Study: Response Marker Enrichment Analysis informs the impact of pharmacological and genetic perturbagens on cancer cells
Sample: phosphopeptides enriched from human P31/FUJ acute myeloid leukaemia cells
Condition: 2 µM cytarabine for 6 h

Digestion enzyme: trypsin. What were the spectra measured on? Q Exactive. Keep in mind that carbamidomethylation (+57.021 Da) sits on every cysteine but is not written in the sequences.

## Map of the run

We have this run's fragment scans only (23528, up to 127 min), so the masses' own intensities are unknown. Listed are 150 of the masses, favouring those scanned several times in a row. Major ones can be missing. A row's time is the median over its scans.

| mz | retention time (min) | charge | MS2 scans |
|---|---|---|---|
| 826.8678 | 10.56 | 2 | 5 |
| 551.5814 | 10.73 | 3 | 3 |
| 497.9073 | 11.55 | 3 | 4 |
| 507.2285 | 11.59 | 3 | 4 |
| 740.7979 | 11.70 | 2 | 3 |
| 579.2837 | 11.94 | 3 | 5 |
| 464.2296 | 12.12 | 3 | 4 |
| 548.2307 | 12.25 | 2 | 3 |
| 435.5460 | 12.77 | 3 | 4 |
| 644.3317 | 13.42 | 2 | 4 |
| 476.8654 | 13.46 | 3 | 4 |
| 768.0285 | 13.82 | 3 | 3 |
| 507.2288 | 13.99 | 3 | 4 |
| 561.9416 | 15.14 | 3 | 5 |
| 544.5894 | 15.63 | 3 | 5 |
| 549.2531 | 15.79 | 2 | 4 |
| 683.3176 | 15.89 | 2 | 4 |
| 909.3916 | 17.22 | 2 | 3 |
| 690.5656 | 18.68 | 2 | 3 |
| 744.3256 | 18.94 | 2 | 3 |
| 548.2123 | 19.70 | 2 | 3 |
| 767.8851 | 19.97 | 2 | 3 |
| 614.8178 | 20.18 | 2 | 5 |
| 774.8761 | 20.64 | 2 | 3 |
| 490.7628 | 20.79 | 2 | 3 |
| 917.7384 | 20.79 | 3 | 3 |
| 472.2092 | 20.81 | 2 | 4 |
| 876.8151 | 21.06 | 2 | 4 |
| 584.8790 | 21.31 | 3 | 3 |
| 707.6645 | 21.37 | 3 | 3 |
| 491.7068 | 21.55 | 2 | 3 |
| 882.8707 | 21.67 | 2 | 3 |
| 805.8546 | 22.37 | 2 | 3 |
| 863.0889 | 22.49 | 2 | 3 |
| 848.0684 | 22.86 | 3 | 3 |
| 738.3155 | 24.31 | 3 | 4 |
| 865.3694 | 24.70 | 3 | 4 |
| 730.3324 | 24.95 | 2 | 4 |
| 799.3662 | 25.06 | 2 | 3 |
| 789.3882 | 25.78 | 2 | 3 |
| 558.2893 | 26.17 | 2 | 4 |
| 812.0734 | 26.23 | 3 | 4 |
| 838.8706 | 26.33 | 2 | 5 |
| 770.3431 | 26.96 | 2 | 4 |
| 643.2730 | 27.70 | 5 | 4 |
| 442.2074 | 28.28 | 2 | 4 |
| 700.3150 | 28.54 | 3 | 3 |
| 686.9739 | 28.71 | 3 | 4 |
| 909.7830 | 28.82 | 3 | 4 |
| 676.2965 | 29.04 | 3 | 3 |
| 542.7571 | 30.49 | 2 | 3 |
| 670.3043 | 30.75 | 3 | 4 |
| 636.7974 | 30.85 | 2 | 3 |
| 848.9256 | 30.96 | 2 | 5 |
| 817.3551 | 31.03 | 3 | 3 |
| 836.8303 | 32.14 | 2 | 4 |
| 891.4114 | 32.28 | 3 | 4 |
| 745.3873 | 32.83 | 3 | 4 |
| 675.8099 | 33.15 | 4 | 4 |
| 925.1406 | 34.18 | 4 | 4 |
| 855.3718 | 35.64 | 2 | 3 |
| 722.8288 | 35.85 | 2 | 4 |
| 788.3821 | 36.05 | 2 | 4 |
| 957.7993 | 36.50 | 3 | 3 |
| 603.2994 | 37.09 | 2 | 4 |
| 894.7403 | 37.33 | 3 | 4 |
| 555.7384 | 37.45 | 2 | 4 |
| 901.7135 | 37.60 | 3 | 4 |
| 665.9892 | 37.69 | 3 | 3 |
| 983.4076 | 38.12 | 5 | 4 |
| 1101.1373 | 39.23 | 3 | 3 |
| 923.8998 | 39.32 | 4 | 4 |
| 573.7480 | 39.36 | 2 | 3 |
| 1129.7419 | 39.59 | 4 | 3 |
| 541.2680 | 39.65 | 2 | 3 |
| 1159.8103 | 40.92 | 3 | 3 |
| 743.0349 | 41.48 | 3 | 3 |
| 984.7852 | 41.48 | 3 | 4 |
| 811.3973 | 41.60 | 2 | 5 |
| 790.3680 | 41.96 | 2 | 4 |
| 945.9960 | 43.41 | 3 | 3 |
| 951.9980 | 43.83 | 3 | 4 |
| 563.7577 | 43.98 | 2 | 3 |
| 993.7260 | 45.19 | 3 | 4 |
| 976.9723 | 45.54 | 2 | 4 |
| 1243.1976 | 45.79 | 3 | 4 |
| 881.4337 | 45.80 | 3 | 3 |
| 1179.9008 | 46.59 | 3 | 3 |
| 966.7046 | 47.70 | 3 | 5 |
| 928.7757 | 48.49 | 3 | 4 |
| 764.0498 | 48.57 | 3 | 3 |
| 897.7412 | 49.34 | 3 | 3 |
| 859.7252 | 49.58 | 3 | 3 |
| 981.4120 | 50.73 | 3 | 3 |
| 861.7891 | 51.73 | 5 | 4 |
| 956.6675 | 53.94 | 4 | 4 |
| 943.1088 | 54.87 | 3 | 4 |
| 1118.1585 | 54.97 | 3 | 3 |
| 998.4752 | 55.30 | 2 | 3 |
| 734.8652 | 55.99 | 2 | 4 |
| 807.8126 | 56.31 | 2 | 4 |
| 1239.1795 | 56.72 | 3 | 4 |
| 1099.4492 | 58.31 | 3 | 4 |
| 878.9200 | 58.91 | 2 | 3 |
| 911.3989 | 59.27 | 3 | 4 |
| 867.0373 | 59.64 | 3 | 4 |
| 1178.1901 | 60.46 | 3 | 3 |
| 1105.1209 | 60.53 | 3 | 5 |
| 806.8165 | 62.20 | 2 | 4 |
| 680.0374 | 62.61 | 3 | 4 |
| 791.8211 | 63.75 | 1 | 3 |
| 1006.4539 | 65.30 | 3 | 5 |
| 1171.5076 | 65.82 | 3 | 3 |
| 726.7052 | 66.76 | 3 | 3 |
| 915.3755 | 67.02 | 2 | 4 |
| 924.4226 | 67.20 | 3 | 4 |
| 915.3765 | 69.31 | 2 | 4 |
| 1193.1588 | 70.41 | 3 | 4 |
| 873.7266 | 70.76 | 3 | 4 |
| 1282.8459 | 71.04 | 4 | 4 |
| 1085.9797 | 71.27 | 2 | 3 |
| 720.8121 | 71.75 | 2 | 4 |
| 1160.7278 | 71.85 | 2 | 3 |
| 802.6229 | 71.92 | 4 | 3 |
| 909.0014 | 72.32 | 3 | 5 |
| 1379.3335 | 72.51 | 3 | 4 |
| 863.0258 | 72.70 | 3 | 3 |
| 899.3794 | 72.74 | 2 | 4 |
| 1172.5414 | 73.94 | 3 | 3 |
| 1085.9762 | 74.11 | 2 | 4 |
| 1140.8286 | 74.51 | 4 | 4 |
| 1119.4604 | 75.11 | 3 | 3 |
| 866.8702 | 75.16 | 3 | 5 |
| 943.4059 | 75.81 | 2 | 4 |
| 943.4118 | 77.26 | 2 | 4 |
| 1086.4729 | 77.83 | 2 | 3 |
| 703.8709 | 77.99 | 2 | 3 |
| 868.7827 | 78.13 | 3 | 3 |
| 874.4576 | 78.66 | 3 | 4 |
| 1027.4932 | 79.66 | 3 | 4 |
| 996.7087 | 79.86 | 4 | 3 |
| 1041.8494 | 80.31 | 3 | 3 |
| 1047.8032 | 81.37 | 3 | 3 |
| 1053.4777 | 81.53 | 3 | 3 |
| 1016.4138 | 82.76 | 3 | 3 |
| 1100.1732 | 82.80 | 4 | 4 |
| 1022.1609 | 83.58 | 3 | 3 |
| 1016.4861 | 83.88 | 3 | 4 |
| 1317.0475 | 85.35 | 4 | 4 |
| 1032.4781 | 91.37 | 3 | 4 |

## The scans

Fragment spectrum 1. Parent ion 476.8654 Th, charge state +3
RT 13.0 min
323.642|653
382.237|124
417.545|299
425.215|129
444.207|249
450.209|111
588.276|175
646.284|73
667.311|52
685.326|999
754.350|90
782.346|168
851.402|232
Peak annotations: 425.22 y3 +YSR; 588.28 y4 +Y; 685.33 y5 +P; 667.31 y5-H2O; 754.35 y6-H3PO4; 851.40 y7-H3PO4; 382.24 b3-H3PO4; 646.28 b5-H3PO4; 323.64 b5-H3PO4++; 444.21 prec-H3PO4+++
Likeliest peptide: RRS[+79.9663]PS[+79.9663]PYYSR
How sure: 0.99
Competing matches: none found
Protein: Transformer-2 protein homolog alpha (TRA2A, Q13595) (or a close relative)

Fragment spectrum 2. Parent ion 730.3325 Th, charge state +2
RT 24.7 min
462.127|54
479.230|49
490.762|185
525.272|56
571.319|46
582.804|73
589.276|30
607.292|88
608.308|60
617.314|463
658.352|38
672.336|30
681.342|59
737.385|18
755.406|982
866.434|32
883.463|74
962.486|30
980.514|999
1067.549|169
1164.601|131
Peak annotations: 571.32 y5; 658.35 y6 +S; 755.41 y7 +P; 883.46 y8 +Q; 980.51 y9 +P; 490.76 y9++; 1067.55 y10 +S; 1164.60 y11 +P; 582.80 y11++; 866.43 y8-NH3; 525.27 y10-H2O++; 617.31 y12-H3PO4++; 479.23 b6-H3PO4; 681.34 prec-H3PO4++
Likeliest peptide: AGS[+79.9663]PSPQPSGELPR
How sure: 0.99
Competing matches: none found
Protein: Rho GTPase-activating protein 45 (ARHGAP45, Q92619)

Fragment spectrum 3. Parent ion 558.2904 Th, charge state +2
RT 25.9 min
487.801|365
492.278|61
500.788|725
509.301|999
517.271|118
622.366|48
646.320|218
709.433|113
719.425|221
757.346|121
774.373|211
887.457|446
Peak annotations: 517.27 y4; 646.32 y5 +E; 774.37 y6 +Q; 887.46 y7 +L; 757.35 y6-NH3
Likeliest peptide: VELQELNDR
How sure: 0.99
Competing matches: none found
Protein: Vimentin (VIM, P08670) (or a close relative)

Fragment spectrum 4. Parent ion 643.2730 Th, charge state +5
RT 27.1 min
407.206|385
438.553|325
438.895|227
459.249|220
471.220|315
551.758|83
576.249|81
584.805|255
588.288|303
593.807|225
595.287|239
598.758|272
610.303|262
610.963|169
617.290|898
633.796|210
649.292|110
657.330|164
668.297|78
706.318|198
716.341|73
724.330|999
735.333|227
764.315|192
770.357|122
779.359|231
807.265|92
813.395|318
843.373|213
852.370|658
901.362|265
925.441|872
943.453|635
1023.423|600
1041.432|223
Peak annotations: 459.25 y3 +HFR; 588.29 y4 +E; 716.34 y5 +Q; 813.40 y6 +P; 407.21 y6++; 706.32 y10++; 471.22 y10+++; 724.33 b6; 901.36 b14++; 657.33 y10-H3PO4++; 779.36 y12-H3PO4++; 617.29 b10-H3PO4++; 852.37 b14-H3PO4++
Likeliest peptide: RPPEEDFRHS[+79.9663]PEEDFRQS[+79.9663]PQEHFR
How sure: 0.90
Competing matches: none found
Protein: RNA-binding protein 12B (RBM12B, Q8IXT5)

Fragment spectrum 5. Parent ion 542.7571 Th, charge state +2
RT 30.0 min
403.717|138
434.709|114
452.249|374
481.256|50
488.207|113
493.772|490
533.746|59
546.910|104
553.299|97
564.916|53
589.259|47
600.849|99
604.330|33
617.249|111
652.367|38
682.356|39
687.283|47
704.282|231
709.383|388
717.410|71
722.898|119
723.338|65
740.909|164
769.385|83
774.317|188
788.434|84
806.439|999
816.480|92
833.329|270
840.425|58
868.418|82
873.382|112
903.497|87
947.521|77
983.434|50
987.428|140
Peak annotations: 452.25 y4; 553.30 y5 +T; 652.37 y6 +V; 709.38 y7 +G; 806.44 y8 +P; 403.72 y8++; 903.50 y9 +P; 788.43 y8-H2O; 682.36 b7-H3PO4; 769.39 b8-H3PO4; 840.43 b9-H3PO4; 493.77 prec-H3PO4++; 533.75 prec-H2O++
Likeliest peptide: T[+79.9663]PPGVTFSAK
How sure: 0.99
Competing matches: none found
Protein: Ras-related protein Rab-44 (RAB44, Q7Z6P3)

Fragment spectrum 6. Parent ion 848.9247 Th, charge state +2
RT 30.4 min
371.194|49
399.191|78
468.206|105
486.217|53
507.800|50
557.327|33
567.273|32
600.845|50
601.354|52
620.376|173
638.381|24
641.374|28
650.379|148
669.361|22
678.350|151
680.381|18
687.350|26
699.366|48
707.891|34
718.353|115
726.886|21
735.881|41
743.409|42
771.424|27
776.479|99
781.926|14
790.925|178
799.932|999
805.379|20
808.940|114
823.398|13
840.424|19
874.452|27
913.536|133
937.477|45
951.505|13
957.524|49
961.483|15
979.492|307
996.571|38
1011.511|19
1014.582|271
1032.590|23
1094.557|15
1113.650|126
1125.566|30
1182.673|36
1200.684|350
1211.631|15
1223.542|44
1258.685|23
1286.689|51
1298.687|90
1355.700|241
Peak annotations: 718.35 y6; 874.45 y7 +R; 1011.51 y8 +H; 1211.63 y10 +VT; 699.37 y12++ +VS; 399.19 b4; 486.22 b5 +S; 823.40 b8 +VTH; 979.49 b9 +R; 1286.69 b12 +PPL; 620.38 y6-H3PO4; 776.48 y7-H3PO4; 913.54 y8-H3PO4; 1014.58 y9-H3PO4; 1094.56 y9-H2O; 507.80 y9-H3PO4++; 1113.65 y10-H3PO4; 557.33 y10-H3PO4++; 1200.68 y11-H3PO4; 600.85 y11-H3PO4++; 650.38 y12-H3PO4++; 707.89 y13-H3PO4++; 743.41 y14-H3PO4++; 468.21 b5-H2O; 567.27 b6-H2O; 805.38 b8-H2O; 961.48 b9-H2O; 1355.70 b13-H3PO4; 678.35 b13-H3PO4++; 726.89 b14-H3PO4++; 371.19 a4; 951.51 a9; 1258.69 a12; 799.93 prec-H3PO4++; 840.42 prec-NH3++
Likeliest peptide: [+42.0106]-AADVSVTHRPPLS[+79.9663]PK
How sure: 0.99
Competing matches: none found
Protein: Isoform 2 of Ribonucleoprotein PTB-binding 1 (RAVER1, Q8IY67-2) (or a close relative)

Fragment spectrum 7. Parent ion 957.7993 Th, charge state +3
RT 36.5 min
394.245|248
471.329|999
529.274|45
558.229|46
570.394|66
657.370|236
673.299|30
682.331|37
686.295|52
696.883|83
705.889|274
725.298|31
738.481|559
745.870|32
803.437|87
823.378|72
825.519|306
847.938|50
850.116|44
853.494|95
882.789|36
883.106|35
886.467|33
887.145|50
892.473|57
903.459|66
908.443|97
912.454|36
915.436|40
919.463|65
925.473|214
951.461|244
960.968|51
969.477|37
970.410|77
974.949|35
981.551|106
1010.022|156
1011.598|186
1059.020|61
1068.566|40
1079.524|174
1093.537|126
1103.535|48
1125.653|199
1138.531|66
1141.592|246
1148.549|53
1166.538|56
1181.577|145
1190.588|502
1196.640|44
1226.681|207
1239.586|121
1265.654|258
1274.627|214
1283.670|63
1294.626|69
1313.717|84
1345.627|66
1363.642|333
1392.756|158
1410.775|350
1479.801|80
Peak annotations: 471.33 y4; 570.39 y5 +V; 738.48 y7 +PA; 825.52 y8 +S; 1011.60 y9 +W; 1125.65 y10 +N; 1226.68 y11 +T; 1313.72 y12 +S; 657.37 y12++; 1410.78 y13 +P; 705.89 y13++; 960.97 y17++; 1059.02 y19++ +PV; 1239.59 y22++ +PPS[+79.9663]; 394.25 b4; 951.46 b9; 1079.52 b10 +Q; 1166.54 b11 +S; 1294.63 b12 +Q; 1392.76 y13-H2O; 696.88 y13-H2O++; 1479.80 y14-H3PO4; 847.94 y16-H3PO4++; 1010.02 y19-H3PO4++; 1093.54 y20-H3PO4++; 1190.59 y22-H3PO4++; 1274.63 y24-H3PO4++; 853.49 b9-H3PO4; 981.55 b10-H3PO4; 1068.57 b11-H3PO4; 1148.55 b11-H2O; 1196.64 b12-H3PO4; 1363.64 b13-H3PO4; 682.33 b13-H3PO4++; 974.95 b18-H3PO4++; 558.23 internal PPS[+79.9663]PV; 686.30 internal PPS[+79.9663]PVQ
Likeliest peptide: KPPAPPS[+79.9663]PVQSQS[+79.9663]PSTNWSPAVPVKK
How sure: 0.85
Competing matches: KPPAPPS[+79.9663]PVQSQSPS[+79.9663]TNWSPAVPVKK, 0.10
These differ only in where the modification sits.
Protein: Serine/arginine repetitive matrix protein 1 (SRRM1, Q8IYB3)

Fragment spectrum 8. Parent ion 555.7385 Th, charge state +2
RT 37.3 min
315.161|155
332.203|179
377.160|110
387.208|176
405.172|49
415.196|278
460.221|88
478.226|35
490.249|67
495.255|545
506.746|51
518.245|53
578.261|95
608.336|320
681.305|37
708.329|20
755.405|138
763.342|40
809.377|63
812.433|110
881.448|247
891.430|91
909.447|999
Peak annotations: 495.26 y4; 608.34 y5 +I; 755.41 y6 +F; 812.43 y7 +G; 315.16 y3-NH3; 478.23 y4-NH3; 881.45 y8-H3PO4; 518.25 b5-H3PO4; 681.31 b6-H3PO4; 809.38 b7-H3PO4; 506.75 prec-H3PO4++
Likeliest peptide: MS[+79.9663]GFIYQGK
How sure: 0.99
Competing matches: none found
Protein: Rho guanine nucleotide exchange factor 6 (ARHGEF6, Q15052) (or a close relative)

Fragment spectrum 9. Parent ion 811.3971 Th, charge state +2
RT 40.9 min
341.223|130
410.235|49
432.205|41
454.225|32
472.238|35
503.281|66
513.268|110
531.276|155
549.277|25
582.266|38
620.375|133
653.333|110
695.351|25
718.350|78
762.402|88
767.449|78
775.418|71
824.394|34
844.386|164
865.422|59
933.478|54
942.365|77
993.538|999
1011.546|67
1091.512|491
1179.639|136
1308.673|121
Peak annotations: 341.22 y3 +PPK; 718.35 y6 +PLS[+79.9663]; 865.42 y7 +F; 1091.51 y9 +PE; 432.21 b4; 531.28 b5 +V; 410.24 y4-H3PO4; 620.38 y6-H3PO4; 767.45 y7-H3PO4; 993.54 y9-H3PO4; 1179.64 y11-H3PO4; 1308.67 y12-H3PO4; 513.27 b5-H2O; 549.28 b10-NH3++; 503.28 a5; 762.40 prec-H3PO4++
Likeliest peptide: SKESVPEFPLS[+79.9663]PPK
How sure: 0.99
Competing matches: none found
Protein: Stathmin (STMN1, P16949)

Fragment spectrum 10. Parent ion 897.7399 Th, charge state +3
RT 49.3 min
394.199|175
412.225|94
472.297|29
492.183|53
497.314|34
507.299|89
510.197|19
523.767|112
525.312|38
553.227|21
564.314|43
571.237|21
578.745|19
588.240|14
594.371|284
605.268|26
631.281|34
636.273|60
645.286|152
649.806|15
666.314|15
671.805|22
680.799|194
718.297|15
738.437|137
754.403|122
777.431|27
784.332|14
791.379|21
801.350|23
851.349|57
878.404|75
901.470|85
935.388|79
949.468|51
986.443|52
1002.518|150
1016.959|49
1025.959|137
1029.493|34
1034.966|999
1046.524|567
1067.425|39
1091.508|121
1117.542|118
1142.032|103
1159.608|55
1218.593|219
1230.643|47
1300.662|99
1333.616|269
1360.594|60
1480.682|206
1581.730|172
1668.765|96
Peak annotations: 497.31 y4; 594.37 y5 +P; 754.40 y6 +C; 901.47 y7 +F; 1002.52 y8 +T; 1117.54 y9 +D; 1218.59 y10 +T; 1333.62 y11 +D; 1480.68 y12 +F; 1581.73 y13 +T; 1668.77 y14 +S; 878.40 y15++ +S; 986.44 y17++ +TD; 1034.97 y18++ +P; 1091.51 y19++ +L; 1142.03 y20++ +T; 510.20 b4; 1025.96 y18-H2O++; 492.18 b4-H2O; 605.27 b5-H2O
Likeliest peptide: S[+79.9663]LQTLPTDSSTFDTDTFCPPRPK
How sure: 0.98
Competing matches: none found
Protein: Mitochondrial dynamics protein MIEF1 (MIEF1, Q9NQG6)

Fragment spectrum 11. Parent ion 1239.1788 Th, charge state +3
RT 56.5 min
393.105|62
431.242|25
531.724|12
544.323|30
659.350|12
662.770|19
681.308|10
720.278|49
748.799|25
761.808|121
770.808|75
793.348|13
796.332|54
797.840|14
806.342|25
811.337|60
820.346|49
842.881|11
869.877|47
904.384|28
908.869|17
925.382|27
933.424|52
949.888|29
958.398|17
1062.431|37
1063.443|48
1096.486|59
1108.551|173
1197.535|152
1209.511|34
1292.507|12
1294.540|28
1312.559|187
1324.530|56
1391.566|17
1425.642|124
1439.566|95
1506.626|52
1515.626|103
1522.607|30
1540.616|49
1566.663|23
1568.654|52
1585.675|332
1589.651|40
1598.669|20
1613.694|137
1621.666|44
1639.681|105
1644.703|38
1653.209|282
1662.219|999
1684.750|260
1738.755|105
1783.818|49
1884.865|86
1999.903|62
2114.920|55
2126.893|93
Peak annotations: 431.24 y3 +HFK; 544.32 y4 +L; 659.35 y5 +D; 933.42 y7 +NC; 1096.49 y8 +Y; 1197.54 y9 +T; 1312.56 y10 +D; 1425.64 y11 +L; 1585.68 y12 +C; 793.35 y12++; 1684.75 y13 +V; 842.88 y13++; 1783.82 y14 +V; 1884.87 y15 +T; 1999.90 y16 +D; 2114.92 y17 +D; 1515.63 y24++; 1613.69 y26++ +PV; 1662.22 y27++ +P; 1294.54 y10-H2O; 1568.65 y12-NH3; 1506.63 y24-H2O++; 1653.21 y27-H2O++; 681.31 internal PPVEEE
Likeliest peptide: S[+79.9663]PQPPVEEEDEHFDDTVVCLDTYNCDLHFK
How sure: 0.99
Competing matches: none found
Protein: Heterogeneous nuclear ribonucleoprotein U (HNRNPU, Q00839)

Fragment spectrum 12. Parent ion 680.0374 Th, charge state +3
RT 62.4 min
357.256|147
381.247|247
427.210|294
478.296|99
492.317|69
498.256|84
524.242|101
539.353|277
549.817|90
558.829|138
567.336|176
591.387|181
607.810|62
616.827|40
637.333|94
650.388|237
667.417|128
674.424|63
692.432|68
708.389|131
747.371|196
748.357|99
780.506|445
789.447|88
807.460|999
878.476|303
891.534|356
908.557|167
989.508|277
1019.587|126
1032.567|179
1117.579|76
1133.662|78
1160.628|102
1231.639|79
Peak annotations: 357.26 y3 +PLK; 524.24 y4 +S[+79.9663]; 637.33 y5 +L; 878.48 y7 +LQ; 1231.64 y10 +PQQ; 381.25 b4; 478.30 b5 +P; 591.39 b6 +I; 692.43 b7 +T; 807.46 b8 +D; 1032.57 b10 +PQ; 1160.63 b11 +Q; 539.35 y5-H3PO4; 667.42 y6-H3PO4; 747.37 y6-H2O; 748.36 y6-NH3; 780.51 y7-H3PO4; 908.56 y8-H3PO4; 989.51 y8-NH3; 1117.58 y9-NH3; 1133.66 y10-H3PO4; 567.34 y10-H3PO4++; 607.81 y10-NH3++; 674.42 b7-H2O; 789.45 b8-H2O; 492.32 internal PLAPI
Likeliest peptide: VPLAPITDPQQLQLS[+79.9663]PLK
How sure: 0.98
Competing matches: none found
Protein: Ribonucleoside-diphosphate reductase subunit M2 (RRM2, P31350)

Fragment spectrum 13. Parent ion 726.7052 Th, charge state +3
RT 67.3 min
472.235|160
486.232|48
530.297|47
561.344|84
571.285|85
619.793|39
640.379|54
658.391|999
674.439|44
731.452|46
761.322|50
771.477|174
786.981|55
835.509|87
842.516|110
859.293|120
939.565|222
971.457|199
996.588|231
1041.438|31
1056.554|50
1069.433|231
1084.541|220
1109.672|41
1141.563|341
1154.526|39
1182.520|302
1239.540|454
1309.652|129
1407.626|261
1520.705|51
Peak annotations: 561.34 y5; 658.39 y6 +P; 771.48 y7 +L; 842.52 y8 +A; 939.57 y9 +P; 996.59 y10 +G; 1109.67 y11 +I; 786.98 y15++; 835.51 y16++ +P; 859.29 b7; 1069.43 b9 +PI; 1182.52 b10 +I; 1239.54 b11 +G; 1407.63 b13 +PA; 1520.71 b14 +L; 761.32 b7-H3PO4; 971.46 b9-H3PO4; 486.23 b9-H3PO4++; 1084.54 b10-H3PO4; 1141.56 b11-H3PO4; 571.29 b11-H3PO4++; 1309.65 b13-H3PO4; 1041.44 a9; 1154.53 a10; 674.44 internal PPRPII
Likeliest peptide: [-17.0265]-QDDS[+79.9663]PPRPIIGPALPPGFIK
How sure: 0.99
Competing matches: none found
Protein: GPALPP motifs-containing protein 1 (GPALPP1, Q8IXQ4)

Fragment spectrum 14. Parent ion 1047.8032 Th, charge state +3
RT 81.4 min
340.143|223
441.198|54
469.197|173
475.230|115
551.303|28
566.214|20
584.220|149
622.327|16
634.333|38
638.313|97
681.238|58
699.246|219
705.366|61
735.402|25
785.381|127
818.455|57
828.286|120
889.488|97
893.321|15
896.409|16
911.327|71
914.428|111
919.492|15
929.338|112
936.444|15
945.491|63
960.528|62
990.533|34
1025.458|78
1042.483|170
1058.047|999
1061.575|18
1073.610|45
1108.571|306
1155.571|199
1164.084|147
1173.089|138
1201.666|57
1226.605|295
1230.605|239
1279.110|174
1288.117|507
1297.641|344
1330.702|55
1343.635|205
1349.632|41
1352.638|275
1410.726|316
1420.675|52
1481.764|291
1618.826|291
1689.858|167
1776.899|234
Peak annotations: 638.31 y5; 785.38 y6 +F; 914.43 y7 +E; 1042.48 y8 +Q; 1155.57 y9 +L; 1226.61 y10 +A; 1297.64 y11 +A; 1410.73 y12 +L; 1481.76 y13 +A; 1618.83 y14 +H; 1689.86 y15 +A; 1776.90 y16 +S; 945.49 y17++ +L; 1058.05 y19++ +PQ; 1108.57 y20++ +T; 1173.09 y21++ +E; 1230.61 y22++ +D; 1288.12 y23++ +D; 1352.64 y24++ +E; 896.41 y7-H2O; 1025.46 y8-NH3; 1164.08 y21-H2O++; 1279.11 y23-H2O++; 1343.64 y24-H2O++; 469.20 b4-H3PO4; 584.22 b5-H3PO4; 699.25 b6-H3PO4; 828.29 b7-H3PO4; 929.34 b8-H3PO4; 634.33 internal PQLSAH
Likeliest peptide: [+42.0106]-S[+79.9663]DLEDDETPQLSAHALAALQEFYAEQK
How sure: 0.99
Competing matches: none found
Protein: EEF1A lysine methyltransferase 1 (EEF1AKMT1, Q8WVE0)

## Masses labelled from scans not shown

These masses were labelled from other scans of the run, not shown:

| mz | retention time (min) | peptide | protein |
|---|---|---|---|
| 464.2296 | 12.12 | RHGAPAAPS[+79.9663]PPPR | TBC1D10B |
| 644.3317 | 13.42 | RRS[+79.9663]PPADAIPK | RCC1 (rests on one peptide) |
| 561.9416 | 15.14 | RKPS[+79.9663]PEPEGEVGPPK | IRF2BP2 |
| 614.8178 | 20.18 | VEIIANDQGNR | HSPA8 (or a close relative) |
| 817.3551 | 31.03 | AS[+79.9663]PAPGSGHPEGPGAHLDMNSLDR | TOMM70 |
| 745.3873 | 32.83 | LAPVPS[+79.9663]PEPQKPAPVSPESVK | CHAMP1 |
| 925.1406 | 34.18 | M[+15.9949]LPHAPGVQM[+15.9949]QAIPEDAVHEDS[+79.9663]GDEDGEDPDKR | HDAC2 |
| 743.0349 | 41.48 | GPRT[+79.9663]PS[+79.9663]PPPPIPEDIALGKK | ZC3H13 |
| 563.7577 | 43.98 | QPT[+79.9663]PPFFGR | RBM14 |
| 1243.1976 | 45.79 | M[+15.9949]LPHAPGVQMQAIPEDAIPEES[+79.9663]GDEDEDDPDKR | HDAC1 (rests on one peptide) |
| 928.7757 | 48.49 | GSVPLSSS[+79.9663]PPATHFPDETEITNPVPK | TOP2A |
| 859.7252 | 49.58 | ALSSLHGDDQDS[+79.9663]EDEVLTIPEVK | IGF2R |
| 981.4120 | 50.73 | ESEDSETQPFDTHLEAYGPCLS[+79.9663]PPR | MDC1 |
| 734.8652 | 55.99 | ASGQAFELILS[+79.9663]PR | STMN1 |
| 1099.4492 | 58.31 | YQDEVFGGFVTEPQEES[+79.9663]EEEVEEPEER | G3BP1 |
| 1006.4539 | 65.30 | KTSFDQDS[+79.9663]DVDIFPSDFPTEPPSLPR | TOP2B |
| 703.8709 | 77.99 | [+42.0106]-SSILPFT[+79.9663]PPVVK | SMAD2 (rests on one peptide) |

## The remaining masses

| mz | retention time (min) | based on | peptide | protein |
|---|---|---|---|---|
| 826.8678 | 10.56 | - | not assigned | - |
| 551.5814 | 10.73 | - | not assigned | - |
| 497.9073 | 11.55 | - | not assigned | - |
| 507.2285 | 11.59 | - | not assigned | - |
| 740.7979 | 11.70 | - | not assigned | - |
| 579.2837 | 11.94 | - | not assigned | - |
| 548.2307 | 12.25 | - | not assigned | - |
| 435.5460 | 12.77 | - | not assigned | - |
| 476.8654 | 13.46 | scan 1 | RRS[+79.9663]PS[+79.9663]PYYSR | TRA2A (or a close relative) |
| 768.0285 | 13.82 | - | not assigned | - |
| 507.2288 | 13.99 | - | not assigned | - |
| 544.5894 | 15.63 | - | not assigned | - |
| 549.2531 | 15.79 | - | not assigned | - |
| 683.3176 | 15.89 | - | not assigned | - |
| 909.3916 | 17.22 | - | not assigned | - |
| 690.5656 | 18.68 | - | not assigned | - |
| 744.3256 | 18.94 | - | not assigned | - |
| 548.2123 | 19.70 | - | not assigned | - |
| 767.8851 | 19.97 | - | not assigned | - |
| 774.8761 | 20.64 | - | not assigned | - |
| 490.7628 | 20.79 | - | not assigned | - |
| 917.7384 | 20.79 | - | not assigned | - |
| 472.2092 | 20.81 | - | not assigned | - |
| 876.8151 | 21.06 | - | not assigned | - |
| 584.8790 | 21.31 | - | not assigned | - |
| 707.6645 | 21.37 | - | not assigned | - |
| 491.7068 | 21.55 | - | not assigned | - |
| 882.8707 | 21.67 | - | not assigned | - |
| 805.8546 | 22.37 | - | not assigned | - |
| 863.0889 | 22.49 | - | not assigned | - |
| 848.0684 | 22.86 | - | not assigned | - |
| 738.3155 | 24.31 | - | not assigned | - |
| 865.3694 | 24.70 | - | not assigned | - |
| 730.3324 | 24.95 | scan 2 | AGS[+79.9663]PSPQPSGELPR | ARHGAP45 |
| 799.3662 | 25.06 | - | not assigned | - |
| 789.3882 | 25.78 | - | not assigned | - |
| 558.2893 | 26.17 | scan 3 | VELQELNDR | VIM (or a close relative) |
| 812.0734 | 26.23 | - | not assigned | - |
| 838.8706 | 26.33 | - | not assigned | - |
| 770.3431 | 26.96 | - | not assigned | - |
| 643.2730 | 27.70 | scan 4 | RPPEEDFRHS[+79.9663]PEEDFRQS[+79.9663]PQEHFR | RBM12B |
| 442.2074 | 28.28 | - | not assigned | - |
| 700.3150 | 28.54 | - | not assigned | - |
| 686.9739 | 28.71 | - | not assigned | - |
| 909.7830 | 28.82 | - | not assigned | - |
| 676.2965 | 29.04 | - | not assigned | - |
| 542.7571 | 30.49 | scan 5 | T[+79.9663]PPGVTFSAK | RAB44 |
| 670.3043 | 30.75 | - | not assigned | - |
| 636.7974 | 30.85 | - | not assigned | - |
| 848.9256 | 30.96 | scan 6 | [+42.0106]-AADVSVTHRPPLS[+79.9663]PK | RAVER1 (or a close relative) |
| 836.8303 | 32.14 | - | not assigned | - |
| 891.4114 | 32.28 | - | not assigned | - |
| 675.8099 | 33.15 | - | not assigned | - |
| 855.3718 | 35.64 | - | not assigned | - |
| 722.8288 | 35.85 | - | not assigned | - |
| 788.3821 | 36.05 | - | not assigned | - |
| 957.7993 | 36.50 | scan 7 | KPPAPPS[+79.9663]PVQSQS[+79.9663]PSTNWSPAVPVKK (site uncertain) | SRRM1 |
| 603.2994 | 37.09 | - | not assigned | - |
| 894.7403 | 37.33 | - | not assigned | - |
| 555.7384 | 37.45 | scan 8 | MS[+79.9663]GFIYQGK | ARHGEF6 (or a close relative) |
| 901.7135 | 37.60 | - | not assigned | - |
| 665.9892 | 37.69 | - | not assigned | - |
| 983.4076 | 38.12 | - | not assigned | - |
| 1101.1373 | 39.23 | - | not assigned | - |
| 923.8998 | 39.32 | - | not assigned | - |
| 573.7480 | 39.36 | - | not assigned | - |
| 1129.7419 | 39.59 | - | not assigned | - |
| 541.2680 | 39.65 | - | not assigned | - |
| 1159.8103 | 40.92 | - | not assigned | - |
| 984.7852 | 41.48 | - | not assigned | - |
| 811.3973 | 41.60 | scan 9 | SKESVPEFPLS[+79.9663]PPK | STMN1 |
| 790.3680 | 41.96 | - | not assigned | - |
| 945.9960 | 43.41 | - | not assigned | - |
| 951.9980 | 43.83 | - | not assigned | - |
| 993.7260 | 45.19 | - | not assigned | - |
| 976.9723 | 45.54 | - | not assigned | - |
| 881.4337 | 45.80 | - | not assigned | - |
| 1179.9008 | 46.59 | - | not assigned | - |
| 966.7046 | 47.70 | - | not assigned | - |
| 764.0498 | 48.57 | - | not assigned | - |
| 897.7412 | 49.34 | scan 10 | S[+79.9663]LQTLPTDSSTFDTDTFCPPRPK | MIEF1 |
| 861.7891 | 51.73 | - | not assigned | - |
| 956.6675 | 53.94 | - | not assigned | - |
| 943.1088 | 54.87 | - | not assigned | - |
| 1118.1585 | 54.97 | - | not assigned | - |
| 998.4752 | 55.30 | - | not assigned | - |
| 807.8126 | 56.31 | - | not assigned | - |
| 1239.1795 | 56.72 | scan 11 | S[+79.9663]PQPPVEEEDEHFDDTVVCLDTYNCDLHFK | HNRNPU |
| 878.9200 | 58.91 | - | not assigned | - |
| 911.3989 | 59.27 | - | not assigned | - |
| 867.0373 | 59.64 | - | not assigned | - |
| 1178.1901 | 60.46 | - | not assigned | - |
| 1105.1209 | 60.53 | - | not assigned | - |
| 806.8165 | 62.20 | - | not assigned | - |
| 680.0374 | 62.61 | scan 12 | VPLAPITDPQQLQLS[+79.9663]PLK | RRM2 |
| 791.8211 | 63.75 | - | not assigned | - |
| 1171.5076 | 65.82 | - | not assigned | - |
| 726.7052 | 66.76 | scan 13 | [-17.0265]-QDDS[+79.9663]PPRPIIGPALPPGFIK | GPALPP1 |
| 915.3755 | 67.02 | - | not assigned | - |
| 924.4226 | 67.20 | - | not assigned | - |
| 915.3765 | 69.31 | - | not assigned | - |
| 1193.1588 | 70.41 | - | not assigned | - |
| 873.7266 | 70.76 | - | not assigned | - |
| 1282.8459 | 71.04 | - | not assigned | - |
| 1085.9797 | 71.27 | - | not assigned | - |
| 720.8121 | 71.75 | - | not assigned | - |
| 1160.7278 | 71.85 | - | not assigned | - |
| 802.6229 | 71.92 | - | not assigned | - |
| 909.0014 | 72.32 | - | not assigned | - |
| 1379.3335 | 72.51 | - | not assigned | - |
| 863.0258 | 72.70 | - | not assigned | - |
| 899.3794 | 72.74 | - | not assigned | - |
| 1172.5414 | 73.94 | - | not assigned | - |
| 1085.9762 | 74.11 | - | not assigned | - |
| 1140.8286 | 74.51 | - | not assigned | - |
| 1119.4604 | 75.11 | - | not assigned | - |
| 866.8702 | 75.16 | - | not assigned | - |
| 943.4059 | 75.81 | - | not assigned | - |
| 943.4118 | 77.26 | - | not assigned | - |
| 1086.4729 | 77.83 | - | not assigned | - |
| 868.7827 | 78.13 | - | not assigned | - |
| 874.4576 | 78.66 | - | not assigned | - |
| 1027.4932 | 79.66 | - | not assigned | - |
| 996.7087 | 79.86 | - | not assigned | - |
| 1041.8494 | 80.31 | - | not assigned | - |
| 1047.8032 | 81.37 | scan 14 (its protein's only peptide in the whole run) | [+42.0106]-S[+79.9663]DLEDDETPQLSAHALAALQEFYAEQK | EEF1AKMT1 (rests on one peptide) |
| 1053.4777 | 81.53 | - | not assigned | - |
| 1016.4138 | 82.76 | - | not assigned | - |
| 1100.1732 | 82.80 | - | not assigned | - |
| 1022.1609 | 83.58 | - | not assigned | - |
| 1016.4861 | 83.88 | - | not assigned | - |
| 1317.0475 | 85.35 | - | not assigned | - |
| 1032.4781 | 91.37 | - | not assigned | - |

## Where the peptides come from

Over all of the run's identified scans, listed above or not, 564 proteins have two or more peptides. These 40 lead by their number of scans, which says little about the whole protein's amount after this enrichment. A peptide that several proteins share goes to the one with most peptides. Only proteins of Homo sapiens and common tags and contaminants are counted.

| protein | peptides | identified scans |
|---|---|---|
| Serine/arginine repetitive matrix protein 2 (SRRM2, Q9UQ35) | 40 | 120 |
| Nucleophosmin (NPM1, P06748) | 19 | 100 |
| Retinoblastoma-associated protein (RB1, P06400) | 12 | 58 |
| Eukaryotic translation initiation factor 4E-binding protein 1 (EIF4EBP1, Q13541) | 4 | 54 |
| Transcription intermediary factor 1-beta (TRIM28, Q13263) | 9 | 42 |
| Serine/arginine repetitive matrix protein 1 (SRRM1, Q8IYB3) | 13 | 40 |
| Lymphocyte-specific protein 1 (LSP1, P33241) | 3 | 40 |
| Interferon regulatory factor 2-binding protein 2 (IRF2BP2, Q7Z5L9) | 8 | 39 |
| Histone H1.5 (H1-5, P16401) | 5 | 38 |
| Heterogeneous nuclear ribonucleoprotein U (HNRNPU, Q00839) | 8 | 36 |
| Bcl-2-associated transcription factor 1 (BCLAF1, Q9NYF8) | 12 | 33 |
| Histone deacetylase 2 (HDAC2, Q92769) | 3 | 33 |
| Reticulon-4 (RTN4, Q9NQC3) | 2 | 32 |
| Protein LSM14 homolog A (LSM14A, Q8ND56) | 6 | 31 |
| Protein S100-A9 (S100A9, P06702) | 3 | 30 |
| Actin, cytoplasmic 2 (ACTG1, P63261) (or a close relative) | 11 | 27 |
| Eukaryotic translation initiation factor 2 subunit 2 (EIF2S2, P20042) | 3 | 27 |
| Alpha-S1-casein (CSN1S1, P02662, Bos taurus), a common contaminant | 5 | 26 |
| DNA topoisomerase 2-beta (TOP2B, Q02880) | 9 | 25 |
| Rho guanine nucleotide exchange factor 2 (ARHGEF2, Q92974) | 4 | 23 |
| Large ribosomal subunit protein P2 (RPLP2, P05387) | 3 | 23 |
| ATP-binding cassette sub-family F member 1 (ABCF1, Q8NE71) | 5 | 22 |
| Poly(rC)-binding protein 1 (PCBP1, Q15365) | 3 | 22 |
| Stathmin (STMN1, P16949) | 5 | 21 |
| Cofilin-1 (CFL1, P23528) | 2 | 21 |
| TP53-binding protein 1 (TP53BP1, Q12888) | 12 | 20 |
| La-related protein 1 (LARP1, Q6PKG0) | 12 | 20 |
| Bridging integrator 2 (BIN2, Q9UBW5) | 8 | 20 |
| Rho GTPase-activating protein 45 (ARHGAP45, Q92619) | 8 | 20 |
| DNA replication licensing factor MCM2 (MCM2, P49736) | 7 | 20 |
| Ubiquitin-associated protein 2-like (UBAP2L, Q14157) | 6 | 20 |
| Lamina-associated polypeptide 2, isoform alpha (TMPO, P42166) | 3 | 20 |
| Insulin receptor substrate 2 (IRS2, Q9Y4H2) | 11 | 19 |
| Chromosome alignment-maintaining phosphoprotein 1 (CHAMP1, Q96JM3) | 9 | 19 |
| Prostaglandin E synthase 3 (PTGES3, Q15185) | 5 | 18 |
| Alpha-S2-casein (CSN1S2, P02663, Bos taurus), a common contaminant | 4 | 18 |
| Plastin-2 (LCP1, P13796) | 9 | 17 |
| Nuclear ubiquitous casein and cyclin-dependent kinase substrate 1 (NUCKS1, Q9H1E3) | 7 | 17 |
| Isoform 2 of Ribonucleoprotein PTB-binding 1 (RAVER1, Q8IY67-2) | 5 | 17 |
| Pyruvate dehydrogenase E1 component subunit alpha, somatic form, mitochondrial (PDHA1, P08559) | 2 | 17 |